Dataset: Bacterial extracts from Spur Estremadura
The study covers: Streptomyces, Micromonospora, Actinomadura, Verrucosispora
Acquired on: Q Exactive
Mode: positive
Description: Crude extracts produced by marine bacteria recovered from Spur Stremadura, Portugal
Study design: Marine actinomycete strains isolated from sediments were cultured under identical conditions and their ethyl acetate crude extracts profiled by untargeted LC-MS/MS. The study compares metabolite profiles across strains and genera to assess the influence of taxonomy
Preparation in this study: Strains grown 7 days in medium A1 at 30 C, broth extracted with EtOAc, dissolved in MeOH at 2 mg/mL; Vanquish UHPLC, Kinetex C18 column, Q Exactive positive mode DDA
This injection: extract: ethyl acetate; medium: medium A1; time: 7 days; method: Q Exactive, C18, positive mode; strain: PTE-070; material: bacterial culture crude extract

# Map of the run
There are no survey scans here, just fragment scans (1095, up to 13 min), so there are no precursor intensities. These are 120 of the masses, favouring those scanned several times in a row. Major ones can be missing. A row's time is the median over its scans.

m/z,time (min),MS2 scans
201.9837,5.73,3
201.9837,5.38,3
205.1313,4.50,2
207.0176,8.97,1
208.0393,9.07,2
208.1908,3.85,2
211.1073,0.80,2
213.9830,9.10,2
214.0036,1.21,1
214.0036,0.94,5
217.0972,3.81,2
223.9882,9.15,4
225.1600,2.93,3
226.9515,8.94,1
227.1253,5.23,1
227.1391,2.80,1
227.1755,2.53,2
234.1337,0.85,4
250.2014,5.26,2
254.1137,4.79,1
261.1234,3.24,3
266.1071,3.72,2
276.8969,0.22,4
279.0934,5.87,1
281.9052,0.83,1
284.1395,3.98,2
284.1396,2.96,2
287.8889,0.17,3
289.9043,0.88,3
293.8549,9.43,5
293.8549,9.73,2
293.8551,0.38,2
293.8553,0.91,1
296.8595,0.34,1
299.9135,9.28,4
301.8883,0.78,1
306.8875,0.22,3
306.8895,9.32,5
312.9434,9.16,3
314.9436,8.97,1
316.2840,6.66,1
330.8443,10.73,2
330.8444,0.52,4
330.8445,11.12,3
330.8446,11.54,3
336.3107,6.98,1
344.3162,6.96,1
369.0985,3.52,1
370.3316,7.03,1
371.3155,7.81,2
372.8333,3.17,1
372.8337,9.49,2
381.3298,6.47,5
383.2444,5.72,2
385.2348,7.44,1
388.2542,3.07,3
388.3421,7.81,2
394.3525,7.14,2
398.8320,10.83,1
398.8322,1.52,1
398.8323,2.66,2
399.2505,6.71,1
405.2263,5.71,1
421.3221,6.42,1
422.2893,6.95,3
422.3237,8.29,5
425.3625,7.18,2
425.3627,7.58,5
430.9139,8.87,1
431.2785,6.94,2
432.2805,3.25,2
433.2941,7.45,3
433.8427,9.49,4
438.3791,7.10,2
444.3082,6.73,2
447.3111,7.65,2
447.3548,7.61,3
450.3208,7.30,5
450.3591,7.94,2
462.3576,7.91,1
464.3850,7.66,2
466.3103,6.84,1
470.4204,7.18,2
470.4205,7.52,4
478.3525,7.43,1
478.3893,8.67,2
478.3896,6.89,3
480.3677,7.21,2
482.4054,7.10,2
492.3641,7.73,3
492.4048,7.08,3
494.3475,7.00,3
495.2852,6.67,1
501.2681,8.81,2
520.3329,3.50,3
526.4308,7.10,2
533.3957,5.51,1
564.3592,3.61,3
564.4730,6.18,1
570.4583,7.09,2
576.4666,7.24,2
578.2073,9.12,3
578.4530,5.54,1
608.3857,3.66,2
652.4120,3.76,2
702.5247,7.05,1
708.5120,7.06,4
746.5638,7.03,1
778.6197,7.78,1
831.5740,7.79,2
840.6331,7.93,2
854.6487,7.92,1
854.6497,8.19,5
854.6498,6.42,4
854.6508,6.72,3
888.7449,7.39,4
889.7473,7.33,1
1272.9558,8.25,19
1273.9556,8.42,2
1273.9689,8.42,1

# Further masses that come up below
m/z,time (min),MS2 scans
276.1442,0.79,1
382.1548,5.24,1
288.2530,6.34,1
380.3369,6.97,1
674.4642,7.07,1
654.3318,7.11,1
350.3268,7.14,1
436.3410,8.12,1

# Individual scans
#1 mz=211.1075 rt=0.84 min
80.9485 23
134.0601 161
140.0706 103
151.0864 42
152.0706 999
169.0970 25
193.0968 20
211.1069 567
[M+H]+ of C10H14N2O3; best candidate, uncertain: CC(=O)NCc1c(CO)cnc(C)c1O. Confidence 0.53.
Chance of each structure for C10H14N2O3 [M+H]+:
CC(=O)NCc1c(CO)cnc(C)c1O (53%)
other (47%)
Assigned peaks:
134.0601 C8H8NO+
140.0706 C7H10NO2+
151.0864 C8H11N2O+
152.0706 C8H10NO2+
211.1069 C10H15N2O3+ (precursor)

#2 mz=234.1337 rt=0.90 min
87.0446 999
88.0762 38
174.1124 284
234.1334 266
[M+H]+ of C10H19NO5; best candidate, uncertain: 2-[2-acetyloxyethyl(2-hydroxyethyl)amino]ethyl acetate, CC(=O)OCCN(CCO)CCOC(C)=O. Confidence 0.64. Class: Carboxylic acids and derivatives.
Chance of each structure for C10H19NO5 [M+H]+:
2-[2-acetyloxyethyl(2-hydroxyethyl)amino]ethyl acetate, CC(=O)OCCN(CCO)CCOC(C)=O (64%)
other (36%)
Assigned peaks:
87.0446 C4H7O2+
174.1124 C8H16NO3+
234.1334 C10H20NO5+ (precursor)

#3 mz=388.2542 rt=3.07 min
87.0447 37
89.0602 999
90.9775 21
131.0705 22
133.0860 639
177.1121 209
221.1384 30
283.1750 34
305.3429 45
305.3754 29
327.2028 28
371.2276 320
C16H34O9, seen as [M+NH4]+; assigned to Octaethylene glycol, OCCOCCOCCOCCOCCOCCOCCOCCO. Confidence 0.91. Class: Organooxygen compounds.
Chance of each structure for C16H34O9 [M+NH4]+:
Octaethylene glycol, OCCOCCOCCOCCOCCOCCOCCOCCO (91%)
other (9%)
Assigned peaks:
89.0602 C4H9O2+
133.0860 C6H13O3+
177.1121 C8H17O4+
371.2276 C16H35O9+

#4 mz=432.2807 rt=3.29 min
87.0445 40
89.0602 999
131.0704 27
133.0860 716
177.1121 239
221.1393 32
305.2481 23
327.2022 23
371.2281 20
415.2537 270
[M+NH4]+ of C18H38O10, probably Nonaethylene glycol, OCCOCCOCCOCCOCCOCCOCCOCCOCCO. Confidence 0.88. Class: Organooxygen compounds.
Chance of each structure for C18H38O10 [M+NH4]+:
Nonaethylene glycol, OCCOCCOCCOCCOCCOCCOCCOCCOCCO (88%)
other (12%)
Assigned peaks:
87.0445 C4H7O2+
89.0602 C4H9O2+
133.0860 C6H13O3+
177.1121 C8H17O4+
415.2537 C18H39O10+

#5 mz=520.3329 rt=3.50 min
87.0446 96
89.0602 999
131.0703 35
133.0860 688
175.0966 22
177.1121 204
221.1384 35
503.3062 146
[M+NH4]+ of undecaethylene glycol (C22H46O12); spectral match. OCCOCCOCCOCCOCCOCCOCCOCCOCCOCCOCCO. Belongs to Organic oxygen compounds / Organooxygen compounds.
Assigned peaks:
87.0446 C4H7O2+
89.0602 C4H9O2+
131.0703 C6H11O3+
133.0860 C6H13O3+
175.0966 C8H15O4+
177.1121 C8H17O4+
221.1384 C10H21O5+
503.3062 C22H47O12+

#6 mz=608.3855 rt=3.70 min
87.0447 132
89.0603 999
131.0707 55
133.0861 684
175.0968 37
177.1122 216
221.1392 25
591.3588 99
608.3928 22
Formula C26H54O14, ion [M+NH4]+. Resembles HO-PEG13-OH (OCCOCCOCCOCCOCCOCCOCCOCCOCCOCCOCCOCCOCCO) but not peak for peak; possibly an isomer.
Assigned peaks:
87.0447 C4H7O2+
89.0603 C4H9O2+
133.0861 C6H13O3+
177.1122 C8H17O4+
221.1392 C10H21O5+
608.3928 C26H58NO14+ (precursor)

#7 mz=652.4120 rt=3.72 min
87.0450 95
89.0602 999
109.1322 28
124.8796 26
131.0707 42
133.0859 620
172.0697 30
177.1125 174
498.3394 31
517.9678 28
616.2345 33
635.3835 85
C28H58O15, [M+NH4]+: HO-PEG14-OH or an isomer (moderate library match). OCCOCCOCCOCCOCCOCCOCCOCCOCCOCCOCCOCCOCCOCCO.
Assigned peaks:
87.0450 C4H7O2+
89.0602 C4H9O2+
131.0707 C6H11O3+
133.0859 C6H13O3+
177.1125 C8H17O4+

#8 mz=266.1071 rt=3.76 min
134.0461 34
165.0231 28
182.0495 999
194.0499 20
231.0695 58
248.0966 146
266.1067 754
[M+H]+ of C11H15N5OS, probably CSc1nc(NCC=C(C)CO)c2[nH]cnc2n1. Confidence 0.80. Class: Imidazopyrimidines.
Chance of each structure for C11H15N5OS [M+H]+:
CSc1nc(NCC=C(C)CO)c2[nH]cnc2n1 (80%)
other (20%)
Assigned peaks:
182.0495 C6H8N5S+
231.0695 C11H11N4S+
248.0966 C11H14N5S+
266.1067 C11H16N5OS+ (precursor)

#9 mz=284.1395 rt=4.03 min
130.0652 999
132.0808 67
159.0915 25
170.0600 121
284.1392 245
C16H17N3O2, seen as [M+H]+. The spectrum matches cyclo(L-Trp-L-Pro), O=C1NC(Cc2c[nH]c3ccccc23)C(=O)N2CCCC12 (MSI level 2). Belongs to Organic acids and derivatives / Carboxylic acids and derivatives.
Assigned peaks:
130.0652 C9H8N+ indolylmethyl (quinolinium)
132.0808 C9H10N+
159.0915 C10H11N2+ tryptophan immonium
170.0600 C11H8NO+
284.1392 C16H18N3O2+ (precursor)

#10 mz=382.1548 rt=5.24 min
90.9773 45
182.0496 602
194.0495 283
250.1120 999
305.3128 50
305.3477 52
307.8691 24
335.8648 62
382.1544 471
[M+H]+ of C16H23N5O4S, probably CSc1nc(NCC=C(C)C)c2ncn(C3OC(CO)C(O)C3O)c2n1. Confidence 0.76. Class: Purine nucleosides.
Chance of each structure for C16H23N5O4S [M+H]+:
CSc1nc(NCC=C(C)C)c2ncn(C3OC(CO)C(O)C3O)c2n1 (76%)
other (24%)

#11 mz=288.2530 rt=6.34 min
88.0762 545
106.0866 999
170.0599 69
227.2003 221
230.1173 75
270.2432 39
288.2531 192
[M+H]+ of C16H33NO3: Lauryl diethanolamide, CCCCCCCCCCCC(=O)N(CCO)CCO, or an isomer much like it. Confidence 0.99. Class: Fatty Acyls.
Chance of each structure for C16H33NO3 [M+H]+:
Lauryl diethanolamide, CCCCCCCCCCCC(=O)N(CCO)CCO (16%)
other (84%)
Assigned peaks:
88.0762 C4H10NO+
106.0866 C4H12NO2+
227.2003 C14H27O2+
288.2531 C16H34NO3+ (precursor)

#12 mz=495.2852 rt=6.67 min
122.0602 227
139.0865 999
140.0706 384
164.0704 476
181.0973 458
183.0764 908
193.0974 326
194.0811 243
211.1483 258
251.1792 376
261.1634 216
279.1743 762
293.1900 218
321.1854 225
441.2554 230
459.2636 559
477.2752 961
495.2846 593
[M+H]+ of C29H38N2O5; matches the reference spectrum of CCC1C(C)CC2C3CC4=CCC(=O)c5c(O)[nH]c(c5O)CCCNC(=O)C=CCC4C3C3OC3C12. Isomers are not excluded.
Assigned peaks:
122.0602 C7H8NO+
139.0865 C7H11N2O+
140.0706 C7H10NO2+
164.0704 C9H10NO2+
181.0973 C9H13N2O2+
183.0764 C8H11N2O3+
193.0974 C10H13N2O2+
194.0811 C10H12NO3+
211.1483 C16H19+
251.1792 C19H23+
261.1634 C20H21+
279.1743 C20H23O+
293.1900 C21H25O+
321.1854 C22H25O2+
441.2554 C29H33N2O2+
459.2636 C29H35N2O3+
477.2752 C29H37N2O4+
495.2846 C29H39N2O5+ (precursor)

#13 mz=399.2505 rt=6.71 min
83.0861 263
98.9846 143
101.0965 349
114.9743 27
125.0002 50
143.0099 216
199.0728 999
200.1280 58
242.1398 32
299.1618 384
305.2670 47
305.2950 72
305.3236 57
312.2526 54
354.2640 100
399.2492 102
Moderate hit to Tri(butoxyethyl)phosphate, CCCCOCCOP(=O)(OCCOCCCC)OCCOCCCC; C18H39O7P as [M+H]+. The formula is firmer than the structure. Belongs to Organic acids and derivatives > Organic phosphoric acids and derivatives.
Assigned peaks:
83.0861 C6H11+
98.9846 H4O4P+
101.0965 C6H13O+
125.0002 C2H6O4P+
143.0099 C2H8O5P+
199.0728 C6H16O5P+
299.1618 C12H28O6P+
399.2492 C18H40O7P+ (precursor)

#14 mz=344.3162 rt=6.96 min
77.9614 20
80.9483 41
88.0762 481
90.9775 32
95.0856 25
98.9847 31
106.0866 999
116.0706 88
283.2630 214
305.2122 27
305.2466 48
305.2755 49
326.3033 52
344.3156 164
[M+H]+ of C20H41NO3; probably N,N-bis(2-hydroxyethyl)hexadecanamide, CCCCCCCCCCCCCCCC(=O)N(CCO)CCO or a near isomer. Confidence 0.76. Class: Fatty Acyls.
Assigned peaks:
88.0762 C4H10NO+
106.0866 C4H12NO2+
116.0706 C5H10NO2+
283.2630 C18H35O2+
344.3156 C20H42NO3+ (precursor)

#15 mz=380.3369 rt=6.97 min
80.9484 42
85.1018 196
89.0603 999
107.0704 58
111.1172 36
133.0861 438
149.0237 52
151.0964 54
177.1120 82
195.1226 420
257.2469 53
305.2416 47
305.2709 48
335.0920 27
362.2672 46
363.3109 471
[M+NH4]+ of C20H42O5; probably 3,6,9,12-Tetraoxatetracosan-1-ol, CCCCCCCCCCCCOCCOCCOCCOCCO or a near isomer. Confidence 0.72. Class: Organooxygen compounds.
Assigned peaks:
85.1018 C6H13+
107.0704 C4H11O3+
151.0964 C6H15O4+
195.1226 C8H19O5+
305.2709 C17H37O4+
363.3109 C20H43O5+

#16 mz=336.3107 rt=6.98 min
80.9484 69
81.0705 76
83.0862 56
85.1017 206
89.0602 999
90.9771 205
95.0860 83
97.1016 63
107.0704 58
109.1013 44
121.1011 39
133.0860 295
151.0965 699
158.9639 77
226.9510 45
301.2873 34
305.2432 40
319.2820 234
Tentatively Triethylene Glycol Monododecyl Ether, CCCCCCCCCCCCOCCOCCOCCO or a related isomer (C18H38O4, [M+NH4]+). Confidence 0.62. Class: Organooxygen compounds.
Assigned peaks:
81.0705 C6H9+
83.0862 C6H11+
85.1017 C6H13+
95.0860 C7H11+
97.1016 C7H13+
107.0704 C4H11O3+
109.1013 C8H13+
151.0965 C6H15O4+

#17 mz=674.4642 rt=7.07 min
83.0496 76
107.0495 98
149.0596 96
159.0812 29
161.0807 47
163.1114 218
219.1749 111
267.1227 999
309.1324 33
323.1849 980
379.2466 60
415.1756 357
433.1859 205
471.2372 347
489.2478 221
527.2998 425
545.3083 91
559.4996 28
[M+NH4]+ of C39H60O8, probably CC(C)(C)c1cc(CCC(=O)OCC(CO)(CO)COC(=O)CCc2cc(C(C)(C)C)c(O)c(C(C)(C)C)c2)cc(C(C)(C)C)c1O. Confidence 0.77. Class: Benzene and substituted derivatives.
Chance of each structure for C39H60O8 [M+NH4]+:
CC(C)(C)c1cc(CCC(=O)OCC(CO)(CO)COC(=O)CCc2cc(C(C)(C)C)c(O)c(C(C)(C)C)c2)cc(C(C)(C)C)c1O (77%)
other (23%)
Assigned peaks:
83.0496 C5H7O+
107.0495 C7H7O+ hydroxybenzyl
149.0596 C9H9O2+
161.0807 C7H13O4+
163.1114 C11H15O+
219.1749 C15H23O+
267.1227 C14H19O5+
323.1849 C18H27O5+
433.1859 C23H29O8+
489.2478 C27H37O8+

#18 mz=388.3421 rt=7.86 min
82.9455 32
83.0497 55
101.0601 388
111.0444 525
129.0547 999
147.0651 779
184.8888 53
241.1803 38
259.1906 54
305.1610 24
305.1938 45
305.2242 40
C22H42O4, seen as [M+NH4]+; assigned to Di(2-ethylhexyl) adipate, CCCCC(CC)COC(=O)CCCCC(=O)OCC(CC)CCCC. Confidence 0.91. Class: Fatty Acyls.
Chance of each structure for C22H42O4 [M+NH4]+:
Di(2-ethylhexyl) adipate, CCCCC(CC)COC(=O)CCCCC(=O)OCC(CC)CCCC (91%)
other (9%)
Assigned peaks:
83.0497 C5H7O+
101.0601 C5H9O2+
111.0444 C6H7O2+
129.0547 C6H9O3+
147.0651 C6H11O4+
259.1906 C14H27O4+

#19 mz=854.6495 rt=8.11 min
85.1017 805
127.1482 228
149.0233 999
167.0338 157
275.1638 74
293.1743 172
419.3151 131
Tentatively Diisononyl phthalate, CC(C)CCCCCCOC(=O)c1ccccc1C(=O)OCCCCCCC(C)C or a related isomer (C26H42O4, [2M+NH4]+). Confidence 0.68. Class: Benzene and substituted derivatives. Another ion of the same compound would help confirm this.
Assigned peaks:
85.1017 C6H13+
127.1482 C9H19+
149.0233 C8H5O3+
167.0338 C8H7O4+
275.1638 C17H23O3+
293.1743 C17H25O4+
419.3151 C26H43O4+

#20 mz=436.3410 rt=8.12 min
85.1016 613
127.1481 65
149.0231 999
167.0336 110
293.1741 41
Elutes with scan 19, and the two masses fit one molecule, C26H42O4, as [2M+NH4]+ there and [M+NH4]+ here. [M+NH4]+ of C26H42O4; probably Diisononyl phthalate, CC(C)CCCCCCOC(=O)c1ccccc1C(=O)OCCCCCCC(C)C or a near isomer. Confidence 0.75. Class: Benzene and substituted derivatives.
Assigned peaks:
85.1016 C6H13+
127.1481 C9H19+
149.0231 C8H5O3+
167.0336 C8H7O4+
293.1741 C17H25O4+

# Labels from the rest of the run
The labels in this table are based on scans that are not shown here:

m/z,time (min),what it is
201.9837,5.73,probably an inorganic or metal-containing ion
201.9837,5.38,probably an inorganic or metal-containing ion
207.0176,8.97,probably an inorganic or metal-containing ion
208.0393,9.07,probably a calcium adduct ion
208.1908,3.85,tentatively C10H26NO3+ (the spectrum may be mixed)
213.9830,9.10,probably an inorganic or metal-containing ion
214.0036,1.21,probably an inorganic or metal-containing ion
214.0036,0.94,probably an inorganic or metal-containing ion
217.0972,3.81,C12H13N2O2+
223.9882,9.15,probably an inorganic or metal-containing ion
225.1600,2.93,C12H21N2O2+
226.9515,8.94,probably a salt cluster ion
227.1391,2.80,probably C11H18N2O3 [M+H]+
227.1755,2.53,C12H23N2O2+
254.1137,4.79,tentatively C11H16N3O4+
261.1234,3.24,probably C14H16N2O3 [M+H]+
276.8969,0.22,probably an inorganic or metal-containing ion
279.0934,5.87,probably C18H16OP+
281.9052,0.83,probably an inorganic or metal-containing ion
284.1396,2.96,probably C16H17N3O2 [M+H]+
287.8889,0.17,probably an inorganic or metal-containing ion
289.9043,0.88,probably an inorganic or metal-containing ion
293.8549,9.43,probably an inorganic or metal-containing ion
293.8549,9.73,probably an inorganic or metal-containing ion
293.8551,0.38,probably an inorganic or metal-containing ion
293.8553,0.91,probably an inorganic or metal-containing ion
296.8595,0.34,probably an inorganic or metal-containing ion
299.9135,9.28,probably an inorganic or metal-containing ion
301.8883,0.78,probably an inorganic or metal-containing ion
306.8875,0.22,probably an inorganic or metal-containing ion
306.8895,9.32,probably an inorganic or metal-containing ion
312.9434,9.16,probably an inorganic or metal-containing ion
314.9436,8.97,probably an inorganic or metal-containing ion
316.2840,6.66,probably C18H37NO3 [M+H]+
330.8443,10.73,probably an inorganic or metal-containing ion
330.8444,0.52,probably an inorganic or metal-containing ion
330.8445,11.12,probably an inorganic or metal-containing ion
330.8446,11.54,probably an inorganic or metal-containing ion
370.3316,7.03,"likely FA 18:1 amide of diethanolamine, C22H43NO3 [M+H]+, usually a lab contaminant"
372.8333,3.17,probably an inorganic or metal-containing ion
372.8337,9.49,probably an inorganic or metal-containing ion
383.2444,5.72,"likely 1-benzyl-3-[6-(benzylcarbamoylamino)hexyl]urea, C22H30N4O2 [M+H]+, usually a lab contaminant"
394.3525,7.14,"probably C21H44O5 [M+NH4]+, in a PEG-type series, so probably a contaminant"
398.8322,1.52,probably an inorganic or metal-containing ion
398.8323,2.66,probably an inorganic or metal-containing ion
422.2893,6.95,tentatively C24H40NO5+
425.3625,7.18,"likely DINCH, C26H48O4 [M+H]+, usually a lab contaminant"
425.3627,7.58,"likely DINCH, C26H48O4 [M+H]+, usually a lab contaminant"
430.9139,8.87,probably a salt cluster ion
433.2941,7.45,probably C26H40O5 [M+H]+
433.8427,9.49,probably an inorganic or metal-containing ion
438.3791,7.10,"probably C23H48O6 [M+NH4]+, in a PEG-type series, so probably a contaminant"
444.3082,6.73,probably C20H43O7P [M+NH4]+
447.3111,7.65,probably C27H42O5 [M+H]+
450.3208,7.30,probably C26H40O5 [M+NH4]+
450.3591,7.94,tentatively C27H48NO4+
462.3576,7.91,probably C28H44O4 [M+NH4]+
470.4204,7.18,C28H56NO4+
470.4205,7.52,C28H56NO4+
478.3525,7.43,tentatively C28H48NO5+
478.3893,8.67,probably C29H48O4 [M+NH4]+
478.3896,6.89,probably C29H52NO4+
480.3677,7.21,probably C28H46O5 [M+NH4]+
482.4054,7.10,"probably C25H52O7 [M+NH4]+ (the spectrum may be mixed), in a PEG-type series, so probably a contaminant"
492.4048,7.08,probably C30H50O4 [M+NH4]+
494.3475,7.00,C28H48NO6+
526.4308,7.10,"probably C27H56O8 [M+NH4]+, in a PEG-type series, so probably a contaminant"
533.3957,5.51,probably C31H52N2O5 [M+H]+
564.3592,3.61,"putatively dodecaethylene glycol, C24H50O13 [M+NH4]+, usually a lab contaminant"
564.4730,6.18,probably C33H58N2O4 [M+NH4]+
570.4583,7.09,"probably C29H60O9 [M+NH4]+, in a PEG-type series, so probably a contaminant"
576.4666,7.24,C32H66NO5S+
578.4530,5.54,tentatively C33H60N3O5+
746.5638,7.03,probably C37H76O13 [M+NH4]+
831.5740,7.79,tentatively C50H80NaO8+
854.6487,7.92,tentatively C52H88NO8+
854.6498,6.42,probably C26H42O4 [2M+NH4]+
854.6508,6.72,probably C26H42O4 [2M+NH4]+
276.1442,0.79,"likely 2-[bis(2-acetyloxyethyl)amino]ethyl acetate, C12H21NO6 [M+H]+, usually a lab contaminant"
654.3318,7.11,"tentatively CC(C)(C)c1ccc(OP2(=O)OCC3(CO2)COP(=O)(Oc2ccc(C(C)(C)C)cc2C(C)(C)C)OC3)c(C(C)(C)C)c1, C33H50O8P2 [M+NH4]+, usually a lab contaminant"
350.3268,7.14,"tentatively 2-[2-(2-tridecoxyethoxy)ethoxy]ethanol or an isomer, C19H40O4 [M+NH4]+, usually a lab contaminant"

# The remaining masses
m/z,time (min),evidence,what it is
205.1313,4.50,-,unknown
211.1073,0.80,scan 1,"tentatively CC(=O)NCc1c(CO)cnc(C)c1O, C10H14N2O3 [M+H]+"
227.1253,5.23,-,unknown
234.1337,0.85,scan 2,"tentatively 2-[2-acetyloxyethyl(2-hydroxyethyl)amino]ethyl acetate, C10H19NO5 [M+H]+"
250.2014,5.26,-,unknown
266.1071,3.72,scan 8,"likely CSc1nc(NCC=C(C)CO)c2[nH]cnc2n1, C11H15N5OS [M+H]+"
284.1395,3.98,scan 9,"putatively cyclo(L-Trp-L-Pro), C16H17N3O2 [M+H]+"
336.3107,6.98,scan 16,"tentatively Triethylene Glycol Monododecyl Ether or an isomer, C18H38O4 [M+NH4]+, usually a lab contaminant"
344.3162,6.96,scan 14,"likely N,N-bis(2-hydroxyethyl)hexadecanamide or an isomer, C20H41NO3 [M+H]+, usually a lab contaminant"
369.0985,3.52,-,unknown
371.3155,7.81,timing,"probably [M+H]+ of the molecule that gives 388.3421 (Di(2-ethylhexyl) adipate), usually a lab contaminant"
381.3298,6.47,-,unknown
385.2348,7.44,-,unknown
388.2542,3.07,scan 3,"Octaethylene glycol, C16H34O9 [M+NH4]+, usually a lab contaminant"
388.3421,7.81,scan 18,"Di(2-ethylhexyl) adipate, C22H42O4 [M+NH4]+, usually a lab contaminant"
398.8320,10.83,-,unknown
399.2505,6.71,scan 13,"tentatively Tri(butoxyethyl)phosphate or an isomer, C18H39O7P [M+H]+, usually a lab contaminant"
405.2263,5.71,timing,"probably [M+Na]+ of the molecule that gives 383.2444 (C22H30N4O2), usually a lab contaminant"
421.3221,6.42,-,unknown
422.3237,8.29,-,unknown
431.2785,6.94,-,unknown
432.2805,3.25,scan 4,"likely Nonaethylene glycol, C18H38O10 [M+NH4]+, usually a lab contaminant"
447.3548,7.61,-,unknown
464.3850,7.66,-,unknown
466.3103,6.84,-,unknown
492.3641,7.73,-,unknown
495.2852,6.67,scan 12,"putatively CCC1C(C)CC2C3CC4=CCC(=O)c5c(O)[nH]c(c5O)CCCNC(=O)C=CCC4C3C3OC3C12, C29H38N2O5 [M+H]+"
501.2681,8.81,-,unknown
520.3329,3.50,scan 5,"putatively undecaethylene glycol, C22H46O12 [M+NH4]+, usually a lab contaminant"
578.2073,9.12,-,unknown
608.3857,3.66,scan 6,"tentatively HO-PEG13-OH or an isomer, C26H54O14 [M+NH4]+, usually a lab contaminant"
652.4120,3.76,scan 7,"tentatively HO-PEG14-OH or an isomer, C28H58O15 [M+NH4]+, usually a lab contaminant"
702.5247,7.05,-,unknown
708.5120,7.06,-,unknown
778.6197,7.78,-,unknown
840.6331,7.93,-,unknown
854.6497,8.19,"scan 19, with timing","probably [2M+NH4]+ of the molecule that gives 436.3410 (likely Diisononyl phthalate or an isomer), usually a lab contaminant"
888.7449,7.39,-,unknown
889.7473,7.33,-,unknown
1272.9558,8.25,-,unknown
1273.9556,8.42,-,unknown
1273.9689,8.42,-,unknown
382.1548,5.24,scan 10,"likely CSc1nc(NCC=C(C)C)c2ncn(C3OC(CO)C(O)C3O)c2n1, C16H23N5O4S [M+H]+"
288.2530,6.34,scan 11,"Lauryl diethanolamide or an isomer, C16H33NO3 [M+H]+, usually a lab contaminant"
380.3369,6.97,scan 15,"likely 3,6,9,12-Tetraoxatetracosan-1-ol or an isomer, C20H42O5 [M+NH4]+, usually a lab contaminant"
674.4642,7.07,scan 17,"likely CC(C)(C)c1cc(CCC(=O)OCC(CO)(CO)COC(=O)CCc2cc(C(C)(C)C)c(O)c(C(C)(C)C)c2)cc(C(C)(C)C)c1O, C39H60O8 [M+NH4]+, usually a lab contaminant"
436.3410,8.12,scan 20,"likely Diisononyl phthalate or an isomer, C26H42O4 [M+NH4]+, usually a lab contaminant"

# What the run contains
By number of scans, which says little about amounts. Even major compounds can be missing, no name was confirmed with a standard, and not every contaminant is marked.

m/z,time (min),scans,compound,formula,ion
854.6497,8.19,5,"likely Diisononyl phthalate or an isomer, usually a lab contaminant",C26H42O4,probably [2M+NH4]+
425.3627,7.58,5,"likely DINCH, usually a lab contaminant",C26H48O4,[M+H]+
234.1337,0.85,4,tentatively 2-[2-acetyloxyethyl(2-hydroxyethyl)amino]ethyl acetate,C10H19NO5,[M+H]+
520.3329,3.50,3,"putatively undecaethylene glycol, usually a lab contaminant",C22H46O12,[M+NH4]+
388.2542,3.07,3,"Octaethylene glycol, usually a lab contaminant",C16H34O9,[M+NH4]+
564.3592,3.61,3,"putatively dodecaethylene glycol, usually a lab contaminant",C24H50O13,[M+NH4]+
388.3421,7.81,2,"Di(2-ethylhexyl) adipate, usually a lab contaminant",C22H42O4,[M+NH4]+
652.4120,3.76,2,"tentatively HO-PEG14-OH or an isomer, usually a lab contaminant",C28H58O15,[M+NH4]+
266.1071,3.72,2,likely CSc1nc(NCC=C(C)CO)c2[nH]cnc2n1,C11H15N5OS,[M+H]+
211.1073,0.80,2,tentatively CC(=O)NCc1c(CO)cnc(C)c1O,C10H14N2O3,[M+H]+
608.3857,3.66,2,"tentatively HO-PEG13-OH or an isomer, usually a lab contaminant",C26H54O14,[M+NH4]+
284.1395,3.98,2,putatively cyclo(L-Trp-L-Pro),C16H17N3O2,[M+H]+
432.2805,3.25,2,"likely Nonaethylene glycol, usually a lab contaminant",C18H38O10,[M+NH4]+
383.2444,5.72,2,"likely 1-benzyl-3-[6-(benzylcarbamoylamino)hexyl]urea, usually a lab contaminant",C22H30N4O2,[M+H]+
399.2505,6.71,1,"tentatively Tri(butoxyethyl)phosphate or an isomer, usually a lab contaminant",C18H39O7P,[M+H]+
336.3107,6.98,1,"tentatively Triethylene Glycol Monododecyl Ether or an isomer, usually a lab contaminant",C18H38O4,[M+NH4]+
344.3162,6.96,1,"likely N,N-bis(2-hydroxyethyl)hexadecanamide or an isomer, usually a lab contaminant",C20H41NO3,[M+H]+
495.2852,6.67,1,putatively CCC1C(C)CC2C3CC4=CCC(=O)c5c(O)[nH]c(c5O)CCCNC(=O)C=CCC4C3C3OC3C12,C29H38N2O5,[M+H]+
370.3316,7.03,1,"likely FA 18:1 amide of diethanolamine, usually a lab contaminant",C22H43NO3,[M+H]+
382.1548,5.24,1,likely CSc1nc(NCC=C(C)C)c2ncn(C3OC(CO)C(O)C3O)c2n1,C16H23N5O4S,[M+H]+
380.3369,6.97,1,"likely 3,6,9,12-Tetraoxatetracosan-1-ol or an isomer, usually a lab contaminant",C20H42O5,[M+NH4]+
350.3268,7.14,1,"tentatively 2-[2-(2-tridecoxyethoxy)ethoxy]ethanol or an isomer, usually a lab contaminant",C19H40O4,[M+NH4]+
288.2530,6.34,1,"Lauryl diethanolamide or an isomer, usually a lab contaminant",C16H33NO3,[M+H]+
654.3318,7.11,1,"tentatively CC(C)(C)c1ccc(OP2(=O)OCC3(CO2)COP(=O)(Oc2ccc(C(C)(C)C)cc2C(C)(C)C)OC3)c(C(C)(C)C)c1, usually a lab contaminant",C33H50O8P2,[M+NH4]+
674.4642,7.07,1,"likely CC(C)(C)c1cc(CCC(=O)OCC(CO)(CO)COC(=O)CCc2cc(C(C)(C)C)c(O)c(C(C)(C)C)c2)cc(C(C)(C)C)c1O, usually a lab contaminant",C39H60O8,[M+NH4]+
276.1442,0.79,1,"likely 2-[bis(2-acetyloxyethyl)amino]ethyl acetate, usually a lab contaminant",C12H21NO6,[M+H]+